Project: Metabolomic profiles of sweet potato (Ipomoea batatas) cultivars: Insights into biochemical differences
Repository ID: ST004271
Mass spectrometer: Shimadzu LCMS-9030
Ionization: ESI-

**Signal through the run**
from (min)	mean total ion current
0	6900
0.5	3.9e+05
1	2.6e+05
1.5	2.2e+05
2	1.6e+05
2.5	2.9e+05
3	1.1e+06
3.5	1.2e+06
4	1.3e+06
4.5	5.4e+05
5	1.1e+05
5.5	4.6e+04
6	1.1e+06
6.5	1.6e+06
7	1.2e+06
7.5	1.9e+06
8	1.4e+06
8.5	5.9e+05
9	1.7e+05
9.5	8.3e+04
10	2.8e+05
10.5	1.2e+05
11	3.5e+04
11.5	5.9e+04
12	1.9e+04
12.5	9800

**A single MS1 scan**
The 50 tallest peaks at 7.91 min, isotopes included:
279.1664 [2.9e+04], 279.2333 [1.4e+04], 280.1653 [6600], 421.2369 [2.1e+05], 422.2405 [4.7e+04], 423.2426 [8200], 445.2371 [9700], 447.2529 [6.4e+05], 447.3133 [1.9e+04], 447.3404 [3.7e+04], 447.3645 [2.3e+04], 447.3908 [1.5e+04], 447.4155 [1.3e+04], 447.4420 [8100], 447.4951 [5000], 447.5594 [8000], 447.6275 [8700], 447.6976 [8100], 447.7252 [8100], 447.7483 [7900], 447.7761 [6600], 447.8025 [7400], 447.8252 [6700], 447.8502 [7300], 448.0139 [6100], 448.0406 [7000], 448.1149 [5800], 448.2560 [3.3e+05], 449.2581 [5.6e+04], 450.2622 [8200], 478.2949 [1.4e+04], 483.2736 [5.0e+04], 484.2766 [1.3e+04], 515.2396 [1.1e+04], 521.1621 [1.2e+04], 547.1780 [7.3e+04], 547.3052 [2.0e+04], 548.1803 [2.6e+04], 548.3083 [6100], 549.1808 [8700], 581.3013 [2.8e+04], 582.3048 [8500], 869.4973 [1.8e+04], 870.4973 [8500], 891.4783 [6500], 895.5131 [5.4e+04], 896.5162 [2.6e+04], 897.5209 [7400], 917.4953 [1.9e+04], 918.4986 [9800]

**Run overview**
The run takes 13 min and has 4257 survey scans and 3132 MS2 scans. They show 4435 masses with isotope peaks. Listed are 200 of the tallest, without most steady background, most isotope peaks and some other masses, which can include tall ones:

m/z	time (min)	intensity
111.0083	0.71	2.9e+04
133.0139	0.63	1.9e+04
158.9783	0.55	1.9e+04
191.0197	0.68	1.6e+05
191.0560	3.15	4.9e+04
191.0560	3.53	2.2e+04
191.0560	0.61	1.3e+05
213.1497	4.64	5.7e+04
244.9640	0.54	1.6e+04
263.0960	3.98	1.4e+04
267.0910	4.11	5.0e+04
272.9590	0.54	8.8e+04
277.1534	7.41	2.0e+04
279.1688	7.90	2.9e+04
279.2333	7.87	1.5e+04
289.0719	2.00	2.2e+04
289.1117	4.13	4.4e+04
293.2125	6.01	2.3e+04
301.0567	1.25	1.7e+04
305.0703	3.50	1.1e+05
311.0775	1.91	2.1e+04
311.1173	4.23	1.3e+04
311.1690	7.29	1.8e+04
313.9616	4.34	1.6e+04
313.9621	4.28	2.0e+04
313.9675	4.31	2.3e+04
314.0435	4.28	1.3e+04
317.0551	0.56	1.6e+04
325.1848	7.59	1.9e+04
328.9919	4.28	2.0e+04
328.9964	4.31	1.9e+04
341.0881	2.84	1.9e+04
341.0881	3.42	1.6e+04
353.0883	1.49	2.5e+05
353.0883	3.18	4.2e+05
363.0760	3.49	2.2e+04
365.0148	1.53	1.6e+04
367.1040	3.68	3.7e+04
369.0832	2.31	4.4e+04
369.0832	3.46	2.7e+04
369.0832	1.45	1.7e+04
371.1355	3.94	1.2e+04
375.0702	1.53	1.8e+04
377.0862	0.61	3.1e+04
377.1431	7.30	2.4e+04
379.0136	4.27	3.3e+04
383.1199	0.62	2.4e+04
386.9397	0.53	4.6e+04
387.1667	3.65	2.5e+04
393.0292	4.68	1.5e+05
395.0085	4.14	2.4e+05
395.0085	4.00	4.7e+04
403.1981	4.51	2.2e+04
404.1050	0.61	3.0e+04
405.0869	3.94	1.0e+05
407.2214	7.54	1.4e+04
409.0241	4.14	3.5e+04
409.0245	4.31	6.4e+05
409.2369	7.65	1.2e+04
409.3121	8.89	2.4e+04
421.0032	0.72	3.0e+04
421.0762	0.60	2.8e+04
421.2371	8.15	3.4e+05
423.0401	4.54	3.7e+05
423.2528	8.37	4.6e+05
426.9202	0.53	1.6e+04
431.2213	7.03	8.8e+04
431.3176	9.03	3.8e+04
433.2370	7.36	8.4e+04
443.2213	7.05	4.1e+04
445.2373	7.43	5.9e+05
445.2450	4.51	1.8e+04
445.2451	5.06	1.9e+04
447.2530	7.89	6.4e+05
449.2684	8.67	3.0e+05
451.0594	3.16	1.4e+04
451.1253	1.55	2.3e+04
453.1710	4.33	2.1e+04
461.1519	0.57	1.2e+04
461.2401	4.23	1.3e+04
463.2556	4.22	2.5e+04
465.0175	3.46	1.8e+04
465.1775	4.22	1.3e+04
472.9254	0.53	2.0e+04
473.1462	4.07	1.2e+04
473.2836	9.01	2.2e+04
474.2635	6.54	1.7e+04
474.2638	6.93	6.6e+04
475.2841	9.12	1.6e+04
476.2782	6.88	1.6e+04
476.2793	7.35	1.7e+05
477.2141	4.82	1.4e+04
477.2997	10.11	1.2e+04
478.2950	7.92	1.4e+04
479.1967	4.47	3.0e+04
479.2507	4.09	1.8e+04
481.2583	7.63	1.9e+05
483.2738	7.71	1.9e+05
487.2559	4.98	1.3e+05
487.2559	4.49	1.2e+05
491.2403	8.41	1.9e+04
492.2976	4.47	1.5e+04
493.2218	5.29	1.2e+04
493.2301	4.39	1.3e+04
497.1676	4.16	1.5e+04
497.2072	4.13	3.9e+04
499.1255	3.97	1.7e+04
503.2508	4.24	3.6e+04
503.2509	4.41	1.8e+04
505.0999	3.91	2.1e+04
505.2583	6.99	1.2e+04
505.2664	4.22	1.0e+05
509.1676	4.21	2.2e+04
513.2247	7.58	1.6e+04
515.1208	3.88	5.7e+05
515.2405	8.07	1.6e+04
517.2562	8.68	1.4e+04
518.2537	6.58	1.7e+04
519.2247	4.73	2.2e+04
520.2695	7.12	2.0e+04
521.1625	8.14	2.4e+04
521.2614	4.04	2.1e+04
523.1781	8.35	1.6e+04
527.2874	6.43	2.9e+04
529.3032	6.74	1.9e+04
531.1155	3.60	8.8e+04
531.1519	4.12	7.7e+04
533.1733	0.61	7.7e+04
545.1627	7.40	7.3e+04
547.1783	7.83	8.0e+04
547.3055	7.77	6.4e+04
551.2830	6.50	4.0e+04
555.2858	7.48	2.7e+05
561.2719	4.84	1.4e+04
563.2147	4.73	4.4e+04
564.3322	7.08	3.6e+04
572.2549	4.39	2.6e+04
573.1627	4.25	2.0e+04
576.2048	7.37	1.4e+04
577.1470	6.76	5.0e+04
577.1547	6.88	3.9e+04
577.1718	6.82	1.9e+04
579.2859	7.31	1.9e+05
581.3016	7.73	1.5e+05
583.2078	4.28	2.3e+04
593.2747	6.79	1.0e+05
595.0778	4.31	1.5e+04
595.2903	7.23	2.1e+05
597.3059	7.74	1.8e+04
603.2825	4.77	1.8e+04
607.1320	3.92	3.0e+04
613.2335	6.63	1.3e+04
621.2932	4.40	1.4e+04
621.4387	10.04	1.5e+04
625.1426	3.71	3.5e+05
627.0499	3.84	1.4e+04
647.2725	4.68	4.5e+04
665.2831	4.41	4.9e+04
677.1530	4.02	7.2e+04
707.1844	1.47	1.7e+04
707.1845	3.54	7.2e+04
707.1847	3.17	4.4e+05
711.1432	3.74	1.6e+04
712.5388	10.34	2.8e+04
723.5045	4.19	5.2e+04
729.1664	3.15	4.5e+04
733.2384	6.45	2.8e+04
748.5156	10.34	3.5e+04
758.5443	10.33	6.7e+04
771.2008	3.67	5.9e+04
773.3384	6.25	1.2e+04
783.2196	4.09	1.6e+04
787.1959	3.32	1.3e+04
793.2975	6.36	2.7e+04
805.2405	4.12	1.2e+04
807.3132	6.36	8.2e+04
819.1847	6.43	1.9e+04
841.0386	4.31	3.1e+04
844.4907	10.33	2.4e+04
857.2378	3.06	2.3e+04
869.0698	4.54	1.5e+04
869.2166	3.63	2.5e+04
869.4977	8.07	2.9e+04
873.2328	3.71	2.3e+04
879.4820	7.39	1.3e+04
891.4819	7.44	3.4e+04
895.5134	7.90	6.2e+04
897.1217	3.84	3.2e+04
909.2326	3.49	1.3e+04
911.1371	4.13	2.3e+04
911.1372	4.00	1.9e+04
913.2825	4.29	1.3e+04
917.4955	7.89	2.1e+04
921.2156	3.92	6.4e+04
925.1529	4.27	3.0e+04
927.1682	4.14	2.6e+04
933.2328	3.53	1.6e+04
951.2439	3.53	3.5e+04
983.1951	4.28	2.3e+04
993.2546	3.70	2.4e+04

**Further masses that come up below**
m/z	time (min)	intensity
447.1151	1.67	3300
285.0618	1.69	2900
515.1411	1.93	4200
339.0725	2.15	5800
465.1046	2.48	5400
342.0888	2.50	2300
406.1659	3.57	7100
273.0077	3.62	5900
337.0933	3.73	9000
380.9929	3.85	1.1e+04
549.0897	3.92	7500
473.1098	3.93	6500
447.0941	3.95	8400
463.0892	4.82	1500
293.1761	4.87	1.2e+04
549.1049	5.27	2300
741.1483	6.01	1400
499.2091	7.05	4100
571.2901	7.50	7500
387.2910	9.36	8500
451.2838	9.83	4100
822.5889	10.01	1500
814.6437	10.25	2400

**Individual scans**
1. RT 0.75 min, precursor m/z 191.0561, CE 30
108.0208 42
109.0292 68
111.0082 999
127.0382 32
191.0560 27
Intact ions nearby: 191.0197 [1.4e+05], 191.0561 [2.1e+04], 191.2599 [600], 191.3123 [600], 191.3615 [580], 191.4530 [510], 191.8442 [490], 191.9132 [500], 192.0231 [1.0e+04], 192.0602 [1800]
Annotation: [M-H]- of C7H12O6; best candidate, uncertain: Quinic acid, O=C(O)C1(O)CC(O)C(O)C(O)C1. Estimated probability 0.56. The spectrum may be mixed.
Peaks:
  109.0292 = C6H5O2-
  111.0082 = C5H3O3-
  191.0560 = C7H11O6- (precursor)
Candidates for C7H12O6 [M-H]-, with the chance of each:
  Quinic acid, O=C(O)C1(O)CC(O)C(O)C(O)C1 (0.56)
  something else (0.44)

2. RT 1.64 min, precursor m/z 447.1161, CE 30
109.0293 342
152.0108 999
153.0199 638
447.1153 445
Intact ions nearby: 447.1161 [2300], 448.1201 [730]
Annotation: Tentatively O=C(O)c1cc(OC2OC(CO)C(O)C(O)C2OC2OCC(O)(CO)C2O)ccc1O or a related isomer (C18H24O13, [M-H]-). Estimated probability 0.52. Likely class: Organooxygen compounds.
Peaks:
  109.0293 = C6H5O2-
  152.0108 = C7H4O4-•
  153.0199 = C7H5O4-
  447.1153 = C18H23O13- (precursor)

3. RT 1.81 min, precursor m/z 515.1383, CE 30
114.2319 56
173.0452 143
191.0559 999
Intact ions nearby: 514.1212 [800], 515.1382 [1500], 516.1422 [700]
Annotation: Tentatively O=C(C=Cc1ccc(OC2OC(CO)C(O)C(O)C2O)c(O)c1)OC1CC(O)(C(=O)O)CC(O)C1O or a related isomer (C22H28O14, [M-H]-). Estimated probability 0.51.
Peaks:
  173.0452 = C7H9O5-
  191.0559 = C7H11O6-
Candidates for C22H28O14 [M-H]-, with the chance of each:
  O=C(C=Cc1ccc(OC2OC(CO)C(O)C(O)C2O)c(O)c1)OC1CC(O)(C(=O)O)CC(O)C1O (0.16)
  4-O-(4-O-glucopyranosylcaffeoyl)quinic acid, O=C(C=Cc1ccc(OC2OC(CO)C(O)C(O)C2O)c(O)c1)OC1C(O)CC(O)(C(=O)O)CC1O (0.06)
  something else (0.78)

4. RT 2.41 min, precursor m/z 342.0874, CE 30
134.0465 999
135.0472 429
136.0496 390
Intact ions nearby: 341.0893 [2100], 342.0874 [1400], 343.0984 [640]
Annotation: Likely 5'-methylthioadenosine, CSCC1OC(n2cnc3c(N)ncnc32)C(O)C1O or a close isomer (C11H15N5O3S, [M+HCOO]-). This scan alone may not settle the call. Estimated probability 0.70.

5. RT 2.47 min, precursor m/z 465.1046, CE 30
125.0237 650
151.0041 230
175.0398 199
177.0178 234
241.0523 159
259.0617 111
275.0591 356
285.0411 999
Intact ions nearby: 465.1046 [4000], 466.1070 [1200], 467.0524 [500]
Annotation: Likely Taxifolin 7-glucoside, O=C1c2c(O)cc(OC3OC(CO)C(O)C(O)C3O)cc2OC(c2ccc(O)c(O)c2)C1O or a close isomer (C21H22O12, [M-H]-). Estimated probability 0.72. Likely class: Flavonoids.
Peaks:
  125.0237 = C6H5O3-
  175.0398 = C10H7O3-
  259.0617 = C14H11O5-
  285.0411 = C15H9O6- (loss of C6H12O6)

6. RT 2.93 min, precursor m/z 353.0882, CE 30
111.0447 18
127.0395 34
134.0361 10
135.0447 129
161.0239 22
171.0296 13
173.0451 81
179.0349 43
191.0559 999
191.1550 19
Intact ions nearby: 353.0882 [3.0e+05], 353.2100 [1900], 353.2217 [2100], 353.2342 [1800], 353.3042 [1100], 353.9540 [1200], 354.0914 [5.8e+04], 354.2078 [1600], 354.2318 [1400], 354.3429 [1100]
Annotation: [M-H]- of Chlorogenic Acid (C16H18O9); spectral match. O=C(C=Cc1ccc(O)c(O)c1)OC1CC(O)(C(=O)O)CC(O)C1O. Belongs to Organic oxygen compounds > Organooxygen compounds.
Peaks:
  111.0447 = C6H7O2-
  127.0395 = C6H7O3-
  135.0447 = C8H7O2- (piece *C=Cc1ccc(O)c(O)c1)
  161.0239 = C9H5O3- (piece *C(=O)C=Cc1ccc(O)c(O)c1)
  171.0296 = C7H7O5- (loss of C9H10O4)
  173.0451 = C7H9O5- (piece *C1CC(O)(C(=O)O)CC(O)C1O)
  191.0559 = C7H11O6- quinate

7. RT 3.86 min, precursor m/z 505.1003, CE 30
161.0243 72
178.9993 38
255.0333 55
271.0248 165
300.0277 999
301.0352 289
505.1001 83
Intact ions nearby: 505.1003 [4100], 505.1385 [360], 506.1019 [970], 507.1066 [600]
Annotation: Neutral formula C23H22O13 ([M-H]-); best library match Quercetin-3-O-glucosyl-6''-acetate, SMILES CC(=O)OCC1OC(Oc2c(-c3ccc(O)c(O)c3)oc3cc(O)cc(O)c3c2=O)C(O)C(O)C1O. Isomers are not excluded. (Phenylpropanoids and polyketides / Flavonoids).
Peaks:
  300.0277 = C15H8O7-•
  301.0352 = C15H9O7-
  505.1001 = C23H21O13- (precursor)

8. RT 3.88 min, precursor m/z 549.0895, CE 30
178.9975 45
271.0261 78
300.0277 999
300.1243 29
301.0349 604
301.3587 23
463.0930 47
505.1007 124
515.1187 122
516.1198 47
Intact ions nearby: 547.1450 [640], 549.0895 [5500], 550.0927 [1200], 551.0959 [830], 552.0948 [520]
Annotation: Tentatively Quercetin 3-O-malonylglucoside, O=C(O)CC(=O)OCC1OC(Oc2c(-c3ccc(O)c(O)c3)oc3cc(O)cc(O)c3c2=O)C(O)C(O)C1O or a related isomer (C24H22O15, [M-H]-). Estimated probability 0.61. Likely class: Flavonoids.
Peaks:
  300.0277 = C15H8O7-•
  301.0349 = C15H9O7-
  505.1007 = C23H21O13- (loss of CO2)

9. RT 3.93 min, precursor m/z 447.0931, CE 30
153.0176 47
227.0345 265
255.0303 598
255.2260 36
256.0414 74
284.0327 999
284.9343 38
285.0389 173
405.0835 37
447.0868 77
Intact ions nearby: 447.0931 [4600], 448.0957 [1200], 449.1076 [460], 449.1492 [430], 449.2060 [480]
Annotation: Level 2: Kaempferol-3-O-glucoside | C21H20O11 | [M-H]- | O=c1c(OC2OC(CO)C(O)C(O)C2O)c(-c2ccc(O)cc2)oc2cc(O)cc(O)c12 A positional isomer or stereoisomer could give the same spectrum. Belongs to Phenylpropanoids and polyketides > Flavonoids.
Peaks:
  227.0345 = C13H7O4-
  284.0327 = C15H8O6-•

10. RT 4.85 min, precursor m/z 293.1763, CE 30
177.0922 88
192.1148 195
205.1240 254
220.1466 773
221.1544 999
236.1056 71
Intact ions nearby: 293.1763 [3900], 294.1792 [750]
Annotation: [M-H]-, C17H26O4, CC(C)(C)C1=CC(O)(CCC(=O)O)C=C(C(C)(C)C)C1=O, 3-(3,5-Di-tert-butyl-1-hydroxy-4-oxocyclohexa-2,5-dien-1-yl)propanoic acid [level 2].
Peaks:
  177.0922 = C11H13O2- (loss of C6H12O2)
  192.1148 = C12H16O2-•
  205.1240 = C13H17O2- (loss of C4H8O2)
  220.1466 = C14H20O2-•
  221.1544 = C14H21O2- (loss of C3H4O2)

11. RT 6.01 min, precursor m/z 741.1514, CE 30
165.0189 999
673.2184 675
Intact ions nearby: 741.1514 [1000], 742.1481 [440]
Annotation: [M-H]- of C38H30O16; best candidate, uncertain: O=C(O)c1ccc(C(=O)OCCOC(=O)c2ccc(C(=O)OCCOC(=O)c3ccc(C(=O)OCCOC(=O)c4ccc(C(=O)O)cc4)cc3)cc2)cc1. This scan alone may not settle the call. Estimated probability 0.51.
Peaks:
  165.0189 = C8H5O4-
Candidates for C38H30O16 [M-H]-, with the chance of each:
  O=C(O)c1ccc(C(=O)OCCOC(=O)c2ccc(C(=O)OCCOC(=O)c3ccc(C(=O)OCCOC(=O)c4ccc(C(=O)O)cc4)cc3)cc2)cc1 (0.51)
  something else (0.49)

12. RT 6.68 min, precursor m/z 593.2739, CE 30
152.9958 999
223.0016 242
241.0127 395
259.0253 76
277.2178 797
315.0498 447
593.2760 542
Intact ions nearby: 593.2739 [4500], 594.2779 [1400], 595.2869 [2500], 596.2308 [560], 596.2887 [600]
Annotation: [M-H]- of LPI 18:3, C27H47O12P (rule-based lipid annotation). The chain is known only by its carbons and double bonds.
Peaks:
  152.9958 = C3H6O5P-
  223.0016 = C6H8O7P-
  259.0253 = C13H7O6-
  277.2178 = C18H29O2-
  593.2760 = C27H46O12P- (precursor)

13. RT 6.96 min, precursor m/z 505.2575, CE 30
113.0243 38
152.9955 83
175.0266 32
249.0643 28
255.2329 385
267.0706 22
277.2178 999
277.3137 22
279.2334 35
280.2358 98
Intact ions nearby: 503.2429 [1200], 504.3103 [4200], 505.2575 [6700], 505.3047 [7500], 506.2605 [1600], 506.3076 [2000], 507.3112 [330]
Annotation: Tentatively the lipid LPG 18:3 (C24H43O9P, [M-H]-). Estimated probability 0.51. The spectrum may be mixed.
Peaks:
  152.9955 = C3H6O5P-
  255.2329 = C16H31O2-
  277.2178 = C18H29O2-

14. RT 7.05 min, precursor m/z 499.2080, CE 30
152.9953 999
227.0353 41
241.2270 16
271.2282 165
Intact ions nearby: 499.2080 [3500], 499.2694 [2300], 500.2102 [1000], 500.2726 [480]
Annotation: Tentatively the lipid LPA 18:3 (C21H37O7P, [M-H+HCOONa]-). Another ion of the same compound would help confirm this. Estimated probability 0.57.
Peaks:
  227.0353 = C13H7O4-
  271.2282 = C16H31O3-

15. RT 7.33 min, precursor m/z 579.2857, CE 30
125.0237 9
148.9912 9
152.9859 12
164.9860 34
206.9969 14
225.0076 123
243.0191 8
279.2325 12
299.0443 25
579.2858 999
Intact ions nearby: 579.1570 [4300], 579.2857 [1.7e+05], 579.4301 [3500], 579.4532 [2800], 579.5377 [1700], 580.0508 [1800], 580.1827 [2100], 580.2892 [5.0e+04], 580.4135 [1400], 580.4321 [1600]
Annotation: Probably SQMG 18:2, C27H48O11S, as [M-H]-. Estimated probability 0.73.
Peaks:
  125.0237 = C6H5O3-
  148.9912 = C4H5O4S-
  152.9859 = C3H5O5S-
  164.9860 = C4H5O5S-
  206.9969 = C6H7O6S-
  225.0076 = C6H9O7S-
  279.2325 = C18H31O2-
  299.0443 = C9H15O9S-
  579.2858 = C27H47O11S- (precursor)

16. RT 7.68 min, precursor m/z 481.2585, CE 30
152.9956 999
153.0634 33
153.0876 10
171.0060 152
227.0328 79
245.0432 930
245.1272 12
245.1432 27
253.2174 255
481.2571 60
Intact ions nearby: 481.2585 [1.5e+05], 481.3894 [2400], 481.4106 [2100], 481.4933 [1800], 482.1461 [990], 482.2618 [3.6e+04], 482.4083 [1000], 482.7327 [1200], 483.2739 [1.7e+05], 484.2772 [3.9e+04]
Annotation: Lipid: LPG 16:1 (C22H43O9P, [M-H]-).
Peaks:
  152.9956 = C3H6O5P-
  171.0060 = C3H8O6P-
  227.0328 = C6H12O7P-
  245.0432 = C6H14O8P-
  253.2174 = C16H29O2-
  481.2571 = C22H42O9P- (precursor)

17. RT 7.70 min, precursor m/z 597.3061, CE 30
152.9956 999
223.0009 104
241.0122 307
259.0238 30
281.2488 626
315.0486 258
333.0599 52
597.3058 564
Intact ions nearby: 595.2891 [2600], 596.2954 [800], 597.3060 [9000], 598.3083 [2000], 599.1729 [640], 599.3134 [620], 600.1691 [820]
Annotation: Level 3: LPI 18:1 | C27H51O12P | [M-H]-.
Peaks:
  152.9956 = C3H6O5P-
  223.0009 = C6H8O7P-
  241.0122 = C6H10O8P-
  281.2488 = C18H33O2-
  315.0486 = C9H16O10P-
  333.0599 = C9H18O11P-
  597.3058 = C27H50O12P- (precursor)

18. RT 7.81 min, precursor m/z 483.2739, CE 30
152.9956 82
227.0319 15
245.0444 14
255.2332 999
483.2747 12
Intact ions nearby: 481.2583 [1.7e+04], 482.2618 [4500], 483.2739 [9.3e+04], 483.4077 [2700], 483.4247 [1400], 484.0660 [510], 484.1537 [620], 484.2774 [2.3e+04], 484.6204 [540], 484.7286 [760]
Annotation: Tentatively the lipid LPG 16:0 (C22H45O9P, [M-H]-). Estimated probability 0.65.
Peaks:
  152.9956 = C3H6O5P-
  255.2332 = C16H31O2-
  483.2747 = C22H44O9P- (precursor)

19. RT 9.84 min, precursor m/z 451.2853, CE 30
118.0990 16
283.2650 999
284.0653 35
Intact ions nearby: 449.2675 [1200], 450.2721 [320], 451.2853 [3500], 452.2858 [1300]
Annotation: Tentatively CCCCCCCCCCCCCCCCCC(=O)OCC(O)COP(=O)(O)OC or a related isomer (C22H45O7P, [M-H]-). Estimated probability 0.67. Likely class: Glycerophospholipids. This scan alone may not settle the call.
Peaks:
  283.2650 = C18H35O2- (loss of C4H9O5P)

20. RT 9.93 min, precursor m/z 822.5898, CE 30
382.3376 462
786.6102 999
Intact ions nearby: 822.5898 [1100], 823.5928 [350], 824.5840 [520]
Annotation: Tentatively the lipid HexCer 38:1;O4 (C44H85NO10, [M+Cl]-). Estimated probability 0.60.
Peaks:
  786.6102 = C44H84NO10- (loss of HCl)

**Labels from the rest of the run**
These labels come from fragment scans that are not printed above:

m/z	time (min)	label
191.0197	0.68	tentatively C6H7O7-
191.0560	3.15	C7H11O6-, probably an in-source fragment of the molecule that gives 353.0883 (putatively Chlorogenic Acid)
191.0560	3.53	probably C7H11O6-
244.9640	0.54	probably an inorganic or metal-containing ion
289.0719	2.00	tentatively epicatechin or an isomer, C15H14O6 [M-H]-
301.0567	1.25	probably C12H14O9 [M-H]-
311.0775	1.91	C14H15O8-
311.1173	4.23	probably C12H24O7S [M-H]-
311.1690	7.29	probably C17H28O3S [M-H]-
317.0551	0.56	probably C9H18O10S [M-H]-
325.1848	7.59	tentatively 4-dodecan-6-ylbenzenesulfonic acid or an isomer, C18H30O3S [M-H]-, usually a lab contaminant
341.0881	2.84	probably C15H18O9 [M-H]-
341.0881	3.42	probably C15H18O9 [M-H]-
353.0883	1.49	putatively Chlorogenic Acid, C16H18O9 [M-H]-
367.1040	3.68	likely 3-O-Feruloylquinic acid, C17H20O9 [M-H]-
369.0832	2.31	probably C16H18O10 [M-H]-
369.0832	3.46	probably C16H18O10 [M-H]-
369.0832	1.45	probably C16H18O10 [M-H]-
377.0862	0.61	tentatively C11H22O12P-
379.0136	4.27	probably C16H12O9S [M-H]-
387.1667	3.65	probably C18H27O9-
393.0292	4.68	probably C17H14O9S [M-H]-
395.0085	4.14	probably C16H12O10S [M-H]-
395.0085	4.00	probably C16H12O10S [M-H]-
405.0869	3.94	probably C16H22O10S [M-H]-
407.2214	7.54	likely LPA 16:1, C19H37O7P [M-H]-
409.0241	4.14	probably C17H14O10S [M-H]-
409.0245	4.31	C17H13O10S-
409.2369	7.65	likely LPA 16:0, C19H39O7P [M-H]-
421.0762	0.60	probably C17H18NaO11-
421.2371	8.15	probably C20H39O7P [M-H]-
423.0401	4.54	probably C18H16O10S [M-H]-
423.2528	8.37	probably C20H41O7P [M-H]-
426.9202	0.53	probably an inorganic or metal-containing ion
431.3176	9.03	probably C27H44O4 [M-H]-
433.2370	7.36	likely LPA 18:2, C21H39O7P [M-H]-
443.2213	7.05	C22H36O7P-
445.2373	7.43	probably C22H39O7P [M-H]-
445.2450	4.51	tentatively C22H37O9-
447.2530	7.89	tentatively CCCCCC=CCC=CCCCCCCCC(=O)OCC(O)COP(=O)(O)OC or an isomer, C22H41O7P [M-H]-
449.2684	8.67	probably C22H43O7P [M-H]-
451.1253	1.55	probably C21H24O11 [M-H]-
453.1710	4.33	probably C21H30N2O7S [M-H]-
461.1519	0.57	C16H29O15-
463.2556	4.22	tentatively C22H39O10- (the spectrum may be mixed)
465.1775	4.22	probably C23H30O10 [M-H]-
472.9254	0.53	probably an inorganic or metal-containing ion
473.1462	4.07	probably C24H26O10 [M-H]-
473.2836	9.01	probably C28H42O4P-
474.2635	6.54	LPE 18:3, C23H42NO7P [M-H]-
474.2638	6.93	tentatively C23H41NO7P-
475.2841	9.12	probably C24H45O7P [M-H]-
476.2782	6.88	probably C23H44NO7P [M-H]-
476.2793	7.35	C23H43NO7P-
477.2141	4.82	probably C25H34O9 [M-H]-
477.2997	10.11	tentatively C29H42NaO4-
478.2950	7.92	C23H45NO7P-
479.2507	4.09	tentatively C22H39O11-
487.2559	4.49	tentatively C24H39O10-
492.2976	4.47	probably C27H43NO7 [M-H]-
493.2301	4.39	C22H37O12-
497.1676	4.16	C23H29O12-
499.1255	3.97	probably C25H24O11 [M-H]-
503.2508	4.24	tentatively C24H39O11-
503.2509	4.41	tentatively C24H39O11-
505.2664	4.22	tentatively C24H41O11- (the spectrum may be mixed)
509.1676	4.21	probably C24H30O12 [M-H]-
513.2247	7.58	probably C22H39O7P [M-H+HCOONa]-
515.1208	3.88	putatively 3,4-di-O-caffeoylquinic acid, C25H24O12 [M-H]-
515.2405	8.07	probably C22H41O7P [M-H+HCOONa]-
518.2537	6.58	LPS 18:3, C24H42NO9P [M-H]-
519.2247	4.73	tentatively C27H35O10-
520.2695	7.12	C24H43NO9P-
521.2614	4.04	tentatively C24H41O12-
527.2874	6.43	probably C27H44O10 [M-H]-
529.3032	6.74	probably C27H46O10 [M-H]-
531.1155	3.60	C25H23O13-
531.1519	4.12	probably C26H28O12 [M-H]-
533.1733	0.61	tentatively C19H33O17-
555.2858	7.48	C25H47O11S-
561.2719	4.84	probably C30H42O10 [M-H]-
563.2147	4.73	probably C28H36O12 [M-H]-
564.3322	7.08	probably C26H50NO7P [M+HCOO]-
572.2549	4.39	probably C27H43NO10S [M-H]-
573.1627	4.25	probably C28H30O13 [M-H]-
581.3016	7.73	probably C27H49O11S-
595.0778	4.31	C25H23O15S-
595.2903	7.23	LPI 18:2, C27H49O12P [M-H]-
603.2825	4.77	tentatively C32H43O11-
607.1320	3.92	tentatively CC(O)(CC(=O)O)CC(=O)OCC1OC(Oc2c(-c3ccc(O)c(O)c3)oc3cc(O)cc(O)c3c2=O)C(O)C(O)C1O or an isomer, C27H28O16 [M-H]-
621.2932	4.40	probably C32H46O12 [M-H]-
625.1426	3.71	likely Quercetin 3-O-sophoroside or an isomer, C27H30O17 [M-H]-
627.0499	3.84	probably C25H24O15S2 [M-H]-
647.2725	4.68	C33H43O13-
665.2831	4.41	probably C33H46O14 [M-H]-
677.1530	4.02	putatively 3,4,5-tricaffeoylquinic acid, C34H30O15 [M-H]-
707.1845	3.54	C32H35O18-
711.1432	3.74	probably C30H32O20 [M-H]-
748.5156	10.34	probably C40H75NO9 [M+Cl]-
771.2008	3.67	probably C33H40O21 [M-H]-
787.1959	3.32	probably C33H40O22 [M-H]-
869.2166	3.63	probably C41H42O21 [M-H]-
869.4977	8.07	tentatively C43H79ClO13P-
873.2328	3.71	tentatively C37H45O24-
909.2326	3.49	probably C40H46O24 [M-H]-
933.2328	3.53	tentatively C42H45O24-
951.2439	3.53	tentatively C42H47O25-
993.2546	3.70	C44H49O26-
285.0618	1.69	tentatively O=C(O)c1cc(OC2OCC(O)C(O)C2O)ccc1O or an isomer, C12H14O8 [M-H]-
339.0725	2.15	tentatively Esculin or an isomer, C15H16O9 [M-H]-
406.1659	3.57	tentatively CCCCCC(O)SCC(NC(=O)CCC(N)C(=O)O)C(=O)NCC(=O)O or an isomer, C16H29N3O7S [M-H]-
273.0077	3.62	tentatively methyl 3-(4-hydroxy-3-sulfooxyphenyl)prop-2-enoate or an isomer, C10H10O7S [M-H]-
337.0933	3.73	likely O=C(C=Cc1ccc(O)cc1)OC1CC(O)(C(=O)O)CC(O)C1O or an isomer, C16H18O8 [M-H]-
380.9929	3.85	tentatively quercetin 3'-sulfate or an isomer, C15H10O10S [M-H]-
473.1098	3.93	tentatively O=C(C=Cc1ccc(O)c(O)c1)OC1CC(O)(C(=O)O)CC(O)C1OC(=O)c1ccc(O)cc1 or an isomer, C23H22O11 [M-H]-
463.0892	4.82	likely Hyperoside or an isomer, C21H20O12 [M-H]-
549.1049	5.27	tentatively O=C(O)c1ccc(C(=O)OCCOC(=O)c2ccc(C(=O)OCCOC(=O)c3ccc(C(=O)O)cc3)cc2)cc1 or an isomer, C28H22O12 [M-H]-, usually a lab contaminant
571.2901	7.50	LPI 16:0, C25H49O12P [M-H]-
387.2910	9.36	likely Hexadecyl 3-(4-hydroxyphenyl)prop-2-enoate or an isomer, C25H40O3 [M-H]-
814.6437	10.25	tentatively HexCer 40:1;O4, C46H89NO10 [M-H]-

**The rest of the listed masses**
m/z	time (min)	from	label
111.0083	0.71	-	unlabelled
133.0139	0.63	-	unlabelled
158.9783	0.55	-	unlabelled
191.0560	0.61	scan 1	tentatively Quinic acid, C7H12O6 [M-H]- (the spectrum may be mixed)
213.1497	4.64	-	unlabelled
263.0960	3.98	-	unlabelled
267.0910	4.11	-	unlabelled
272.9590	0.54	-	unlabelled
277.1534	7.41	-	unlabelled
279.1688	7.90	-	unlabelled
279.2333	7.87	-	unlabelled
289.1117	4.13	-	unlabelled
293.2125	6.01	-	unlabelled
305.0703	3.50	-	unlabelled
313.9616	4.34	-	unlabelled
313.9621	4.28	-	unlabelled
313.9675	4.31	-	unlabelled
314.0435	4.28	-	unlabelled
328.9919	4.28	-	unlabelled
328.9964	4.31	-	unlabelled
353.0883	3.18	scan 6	putatively Chlorogenic Acid, C16H18O9 [M-H]-
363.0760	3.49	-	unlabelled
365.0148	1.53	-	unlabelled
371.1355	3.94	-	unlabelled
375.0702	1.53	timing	probably [M+Na-2H]- of the molecule that gives 353.0883 (putatively Chlorogenic Acid)
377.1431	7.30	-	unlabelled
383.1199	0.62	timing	probably [2M-H]- of the molecule that gives 191.0560 (tentatively Quinic acid)
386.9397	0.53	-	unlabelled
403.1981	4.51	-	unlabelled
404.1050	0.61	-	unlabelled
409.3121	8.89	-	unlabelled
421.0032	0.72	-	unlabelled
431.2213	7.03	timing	probably [M-H]- of the molecule that gives 499.2091 (tentatively LPA 18:3)
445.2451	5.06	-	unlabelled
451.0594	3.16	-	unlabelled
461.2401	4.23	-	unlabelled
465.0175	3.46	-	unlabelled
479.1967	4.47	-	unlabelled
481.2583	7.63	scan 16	LPG 16:1, C22H43O9P [M-H]-
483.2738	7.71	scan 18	tentatively LPG 16:0, C22H45O9P [M-H]-
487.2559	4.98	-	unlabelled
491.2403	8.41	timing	probably [M-H+HCOONa]- of the molecule that gives 423.2528 (C20H41O7P)
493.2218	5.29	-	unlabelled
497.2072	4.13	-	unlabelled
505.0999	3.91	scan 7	putatively Quercetin-3-O-glucosyl-6''-acetate or an isomer, C23H22O13 [M-H]-
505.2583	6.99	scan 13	tentatively LPG 18:3, C24H43O9P [M-H]- (the spectrum may be mixed)
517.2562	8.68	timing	probably [M-H+HCOONa]- of the molecule that gives 449.2684 (C22H43O7P)
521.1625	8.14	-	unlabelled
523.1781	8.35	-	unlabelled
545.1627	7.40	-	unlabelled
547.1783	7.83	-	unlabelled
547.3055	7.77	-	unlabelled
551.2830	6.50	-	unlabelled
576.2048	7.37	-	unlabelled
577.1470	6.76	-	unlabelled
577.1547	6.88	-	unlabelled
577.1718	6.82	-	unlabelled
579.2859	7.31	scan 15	likely SQMG 18:2, C27H48O11S [M-H]-
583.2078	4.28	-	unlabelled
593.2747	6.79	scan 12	LPI 18:3, C27H47O12P [M-H]-
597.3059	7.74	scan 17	LPI 18:1, C27H51O12P [M-H]-
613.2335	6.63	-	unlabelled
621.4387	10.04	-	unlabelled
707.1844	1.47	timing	probably [2M-H]- of the molecule that gives 353.0883 (putatively Chlorogenic Acid)
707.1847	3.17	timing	probably [2M-H]- of the molecule that gives 353.0883 (putatively Chlorogenic Acid)
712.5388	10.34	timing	probably [M-H]- of the molecule that gives 748.5156 (C40H75NO9)
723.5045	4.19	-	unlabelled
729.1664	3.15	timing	probably [2M+Na-2H]- of the molecule that gives 353.0883 (putatively Chlorogenic Acid)
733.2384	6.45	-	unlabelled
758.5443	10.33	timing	probably [M+HCOO]- of the molecule that gives 748.5156 (C40H75NO9)
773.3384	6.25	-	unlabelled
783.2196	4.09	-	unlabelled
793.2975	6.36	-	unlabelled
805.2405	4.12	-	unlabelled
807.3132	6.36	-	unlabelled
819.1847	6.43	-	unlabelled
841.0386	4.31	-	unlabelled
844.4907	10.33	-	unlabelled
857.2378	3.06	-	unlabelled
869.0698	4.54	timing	probably [2M+Na-2H]- of the molecule that gives 423.0401 (C18H16O10S)
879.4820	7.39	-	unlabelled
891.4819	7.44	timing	probably [2M-H]- of the molecule that gives 445.2373 (C22H39O7P)
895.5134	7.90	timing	probably [2M-H]- of the molecule that gives 447.2530 (tentatively CCCCCC=CCC=CCCCCCCCC(=O)OCC(O)COP(=O)(O)OC or an isomer)
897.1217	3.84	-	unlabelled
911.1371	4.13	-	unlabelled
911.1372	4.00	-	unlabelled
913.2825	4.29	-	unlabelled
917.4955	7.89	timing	probably [2M+Na-2H]- of the molecule that gives 447.2530 (tentatively CCCCCC=CCC=CCCCCCCCC(=O)OCC(O)COP(=O)(O)OC or an isomer)
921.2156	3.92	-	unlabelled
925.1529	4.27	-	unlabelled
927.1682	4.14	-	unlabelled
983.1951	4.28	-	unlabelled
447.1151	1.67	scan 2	tentatively O=C(O)c1cc(OC2OC(CO)C(O)C(O)C2OC2OCC(O)(CO)C2O)ccc1O or an isomer, C18H24O13 [M-H]-
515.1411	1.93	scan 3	tentatively O=C(C=Cc1ccc(OC2OC(CO)C(O)C(O)C2O)c(O)c1)OC1CC(O)(C(=O)O)CC(O)C1O or an isomer, C22H28O14 [M-H]-
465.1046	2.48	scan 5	likely Taxifolin 7-glucoside or an isomer, C21H22O12 [M-H]-
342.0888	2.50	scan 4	likely 5'-methylthioadenosine or an isomer, C11H15N5O3S [M+HCOO]-
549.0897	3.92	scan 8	tentatively Quercetin 3-O-malonylglucoside or an isomer, C24H22O15 [M-H]-
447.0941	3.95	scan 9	putatively Kaempferol-3-O-glucoside or an isomer, C21H20O11 [M-H]-
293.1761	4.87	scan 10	putatively 3-(3,5-Di-tert-butyl-1-hydroxy-4-oxocyclohexa-2,5-dien-1-yl)propanoic acid, C17H26O4 [M-H]-, usually a lab contaminant
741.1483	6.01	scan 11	tentatively O=C(O)c1ccc(C(=O)OCCOC(=O)c2ccc(C(=O)OCCOC(=O)c3ccc(C(=O)OCCOC(=O)c4ccc(C(=O)O)cc4)cc3)cc2)cc1, C38H30O16 [M-H]-, usually a lab contaminant
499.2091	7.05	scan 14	tentatively LPA 18:3, C21H37O7P [M-H+HCOONa]-
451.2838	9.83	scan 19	tentatively CCCCCCCCCCCCCCCCCC(=O)OCC(O)COP(=O)(O)OC or an isomer, C22H45O7P [M-H]-
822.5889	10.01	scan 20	tentatively HexCer 38:1;O4, C44H85NO10 [M+Cl]-

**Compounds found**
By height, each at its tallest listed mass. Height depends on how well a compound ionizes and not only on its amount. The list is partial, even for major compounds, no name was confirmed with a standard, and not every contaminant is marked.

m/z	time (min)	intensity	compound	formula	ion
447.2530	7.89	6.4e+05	tentatively CCCCCC=CCC=CCCCCCCCC(=O)OCC(O)COP(=O)(O)OC or an isomer	C22H41O7P	[M-H]-
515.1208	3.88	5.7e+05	putatively 3,4-di-O-caffeoylquinic acid	C25H24O12	[M-H]-
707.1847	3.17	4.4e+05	putatively Chlorogenic Acid	C16H18O9	probably [2M-H]-
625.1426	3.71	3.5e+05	likely Quercetin 3-O-sophoroside or an isomer	C27H30O17	[M-H]-
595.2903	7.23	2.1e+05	LPI 18:2	C27H49O12P	[M-H]-
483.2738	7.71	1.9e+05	tentatively LPG 16:0	C22H45O9P	[M-H]-
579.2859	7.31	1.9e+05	likely SQMG 18:2	C27H48O11S	[M-H]-
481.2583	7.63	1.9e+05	LPG 16:1	C22H43O9P	[M-H]-
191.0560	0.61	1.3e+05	tentatively Quinic acid (the spectrum may be mixed)	C7H12O6	[M-H]-
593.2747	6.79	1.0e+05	LPI 18:3	C27H47O12P	[M-H]-
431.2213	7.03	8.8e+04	tentatively LPA 18:3	C21H37O7P	probably [M-H]-
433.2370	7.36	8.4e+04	likely LPA 18:2	C21H39O7P	[M-H]-
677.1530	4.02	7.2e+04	putatively 3,4,5-tricaffeoylquinic acid	C34H30O15	[M-H]-
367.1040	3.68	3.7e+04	likely 3-O-Feruloylquinic acid	C17H20O9	[M-H]-
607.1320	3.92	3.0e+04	tentatively CC(O)(CC(=O)O)CC(=O)OCC1OC(Oc2c(-c3ccc(O)c(O)c3)oc3cc(O)cc(O)c3c2=O)C(O)C(O)C1O or an isomer	C27H28O16	[M-H]-
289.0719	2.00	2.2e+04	tentatively epicatechin or an isomer	C15H14O6	[M-H]-
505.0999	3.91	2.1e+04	putatively Quercetin-3-O-glucosyl-6''-acetate or an isomer	C23H22O13	[M-H]-
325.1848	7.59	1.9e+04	tentatively 4-dodecan-6-ylbenzenesulfonic acid or an isomer, usually a lab contaminant	C18H30O3S	[M-H]-
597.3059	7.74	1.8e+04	LPI 18:1	C27H51O12P	[M-H]-
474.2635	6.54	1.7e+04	LPE 18:3	C23H42NO7P	[M-H]-
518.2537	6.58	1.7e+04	LPS 18:3	C24H42NO9P	[M-H]-
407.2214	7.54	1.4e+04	likely LPA 16:1	C19H37O7P	[M-H]-
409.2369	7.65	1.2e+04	likely LPA 16:0	C19H39O7P	[M-H]-
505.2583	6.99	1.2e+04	tentatively LPG 18:3 (the spectrum may be mixed)	C24H43O9P	[M-H]-
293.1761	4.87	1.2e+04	putatively 3-(3,5-Di-tert-butyl-1-hydroxy-4-oxocyclohexa-2,5-dien-1-yl)propanoic acid, usually a lab contaminant	C17H26O4	[M-H]-
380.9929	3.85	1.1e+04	tentatively quercetin 3'-sulfate or an isomer	C15H10O10S	[M-H]-
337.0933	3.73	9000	likely O=C(C=Cc1ccc(O)cc1)OC1CC(O)(C(=O)O)CC(O)C1O or an isomer	C16H18O8	[M-H]-
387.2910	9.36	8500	likely Hexadecyl 3-(4-hydroxyphenyl)prop-2-enoate or an isomer	C25H40O3	[M-H]-
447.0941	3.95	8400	putatively Kaempferol-3-O-glucoside or an isomer	C21H20O11	[M-H]-
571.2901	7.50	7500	LPI 16:0	C25H49O12P	[M-H]-
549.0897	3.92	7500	tentatively Quercetin 3-O-malonylglucoside or an isomer	C24H22O15	[M-H]-
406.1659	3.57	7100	tentatively CCCCCC(O)SCC(NC(=O)CCC(N)C(=O)O)C(=O)NCC(=O)O or an isomer	C16H29N3O7S	[M-H]-
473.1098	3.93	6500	tentatively O=C(C=Cc1ccc(O)c(O)c1)OC1CC(O)(C(=O)O)CC(O)C1OC(=O)c1ccc(O)cc1 or an isomer	C23H22O11	[M-H]-
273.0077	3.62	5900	tentatively methyl 3-(4-hydroxy-3-sulfooxyphenyl)prop-2-enoate or an isomer	C10H10O7S	[M-H]-
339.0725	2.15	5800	tentatively Esculin or an isomer	C15H16O9	[M-H]-
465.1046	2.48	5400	likely Taxifolin 7-glucoside or an isomer	C21H22O12	[M-H]-
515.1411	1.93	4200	tentatively O=C(C=Cc1ccc(OC2OC(CO)C(O)C(O)C2O)c(O)c1)OC1CC(O)(C(=O)O)CC(O)C1O or an isomer	C22H28O14	[M-H]-
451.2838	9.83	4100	tentatively CCCCCCCCCCCCCCCCCC(=O)OCC(O)COP(=O)(O)OC or an isomer	C22H45O7P	[M-H]-
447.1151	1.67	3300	tentatively O=C(O)c1cc(OC2OC(CO)C(O)C(O)C2OC2OCC(O)(CO)C2O)ccc1O or an isomer	C18H24O13	[M-H]-
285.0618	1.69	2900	tentatively O=C(O)c1cc(OC2OCC(O)C(O)C2O)ccc1O or an isomer	C12H14O8	[M-H]-
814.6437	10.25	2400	tentatively HexCer 40:1;O4	C46H89NO10	[M-H]-
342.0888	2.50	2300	likely 5'-methylthioadenosine or an isomer	C11H15N5O3S	[M+HCOO]-
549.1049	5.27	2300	tentatively O=C(O)c1ccc(C(=O)OCCOC(=O)c2ccc(C(=O)OCCOC(=O)c3ccc(C(=O)O)cc3)cc2)cc1 or an isomer, usually a lab contaminant	C28H22O12	[M-H]-
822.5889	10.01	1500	tentatively HexCer 38:1;O4	C44H85NO10	[M+Cl]-
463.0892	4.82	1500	likely Hyperoside or an isomer	C21H20O12	[M-H]-
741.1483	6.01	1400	tentatively O=C(O)c1ccc(C(=O)OCCOC(=O)c2ccc(C(=O)OCCOC(=O)c3ccc(C(=O)OCCOC(=O)c4ccc(C(=O)O)cc4)cc3)cc2)cc1, usually a lab contaminant	C38H30O16	[M-H]-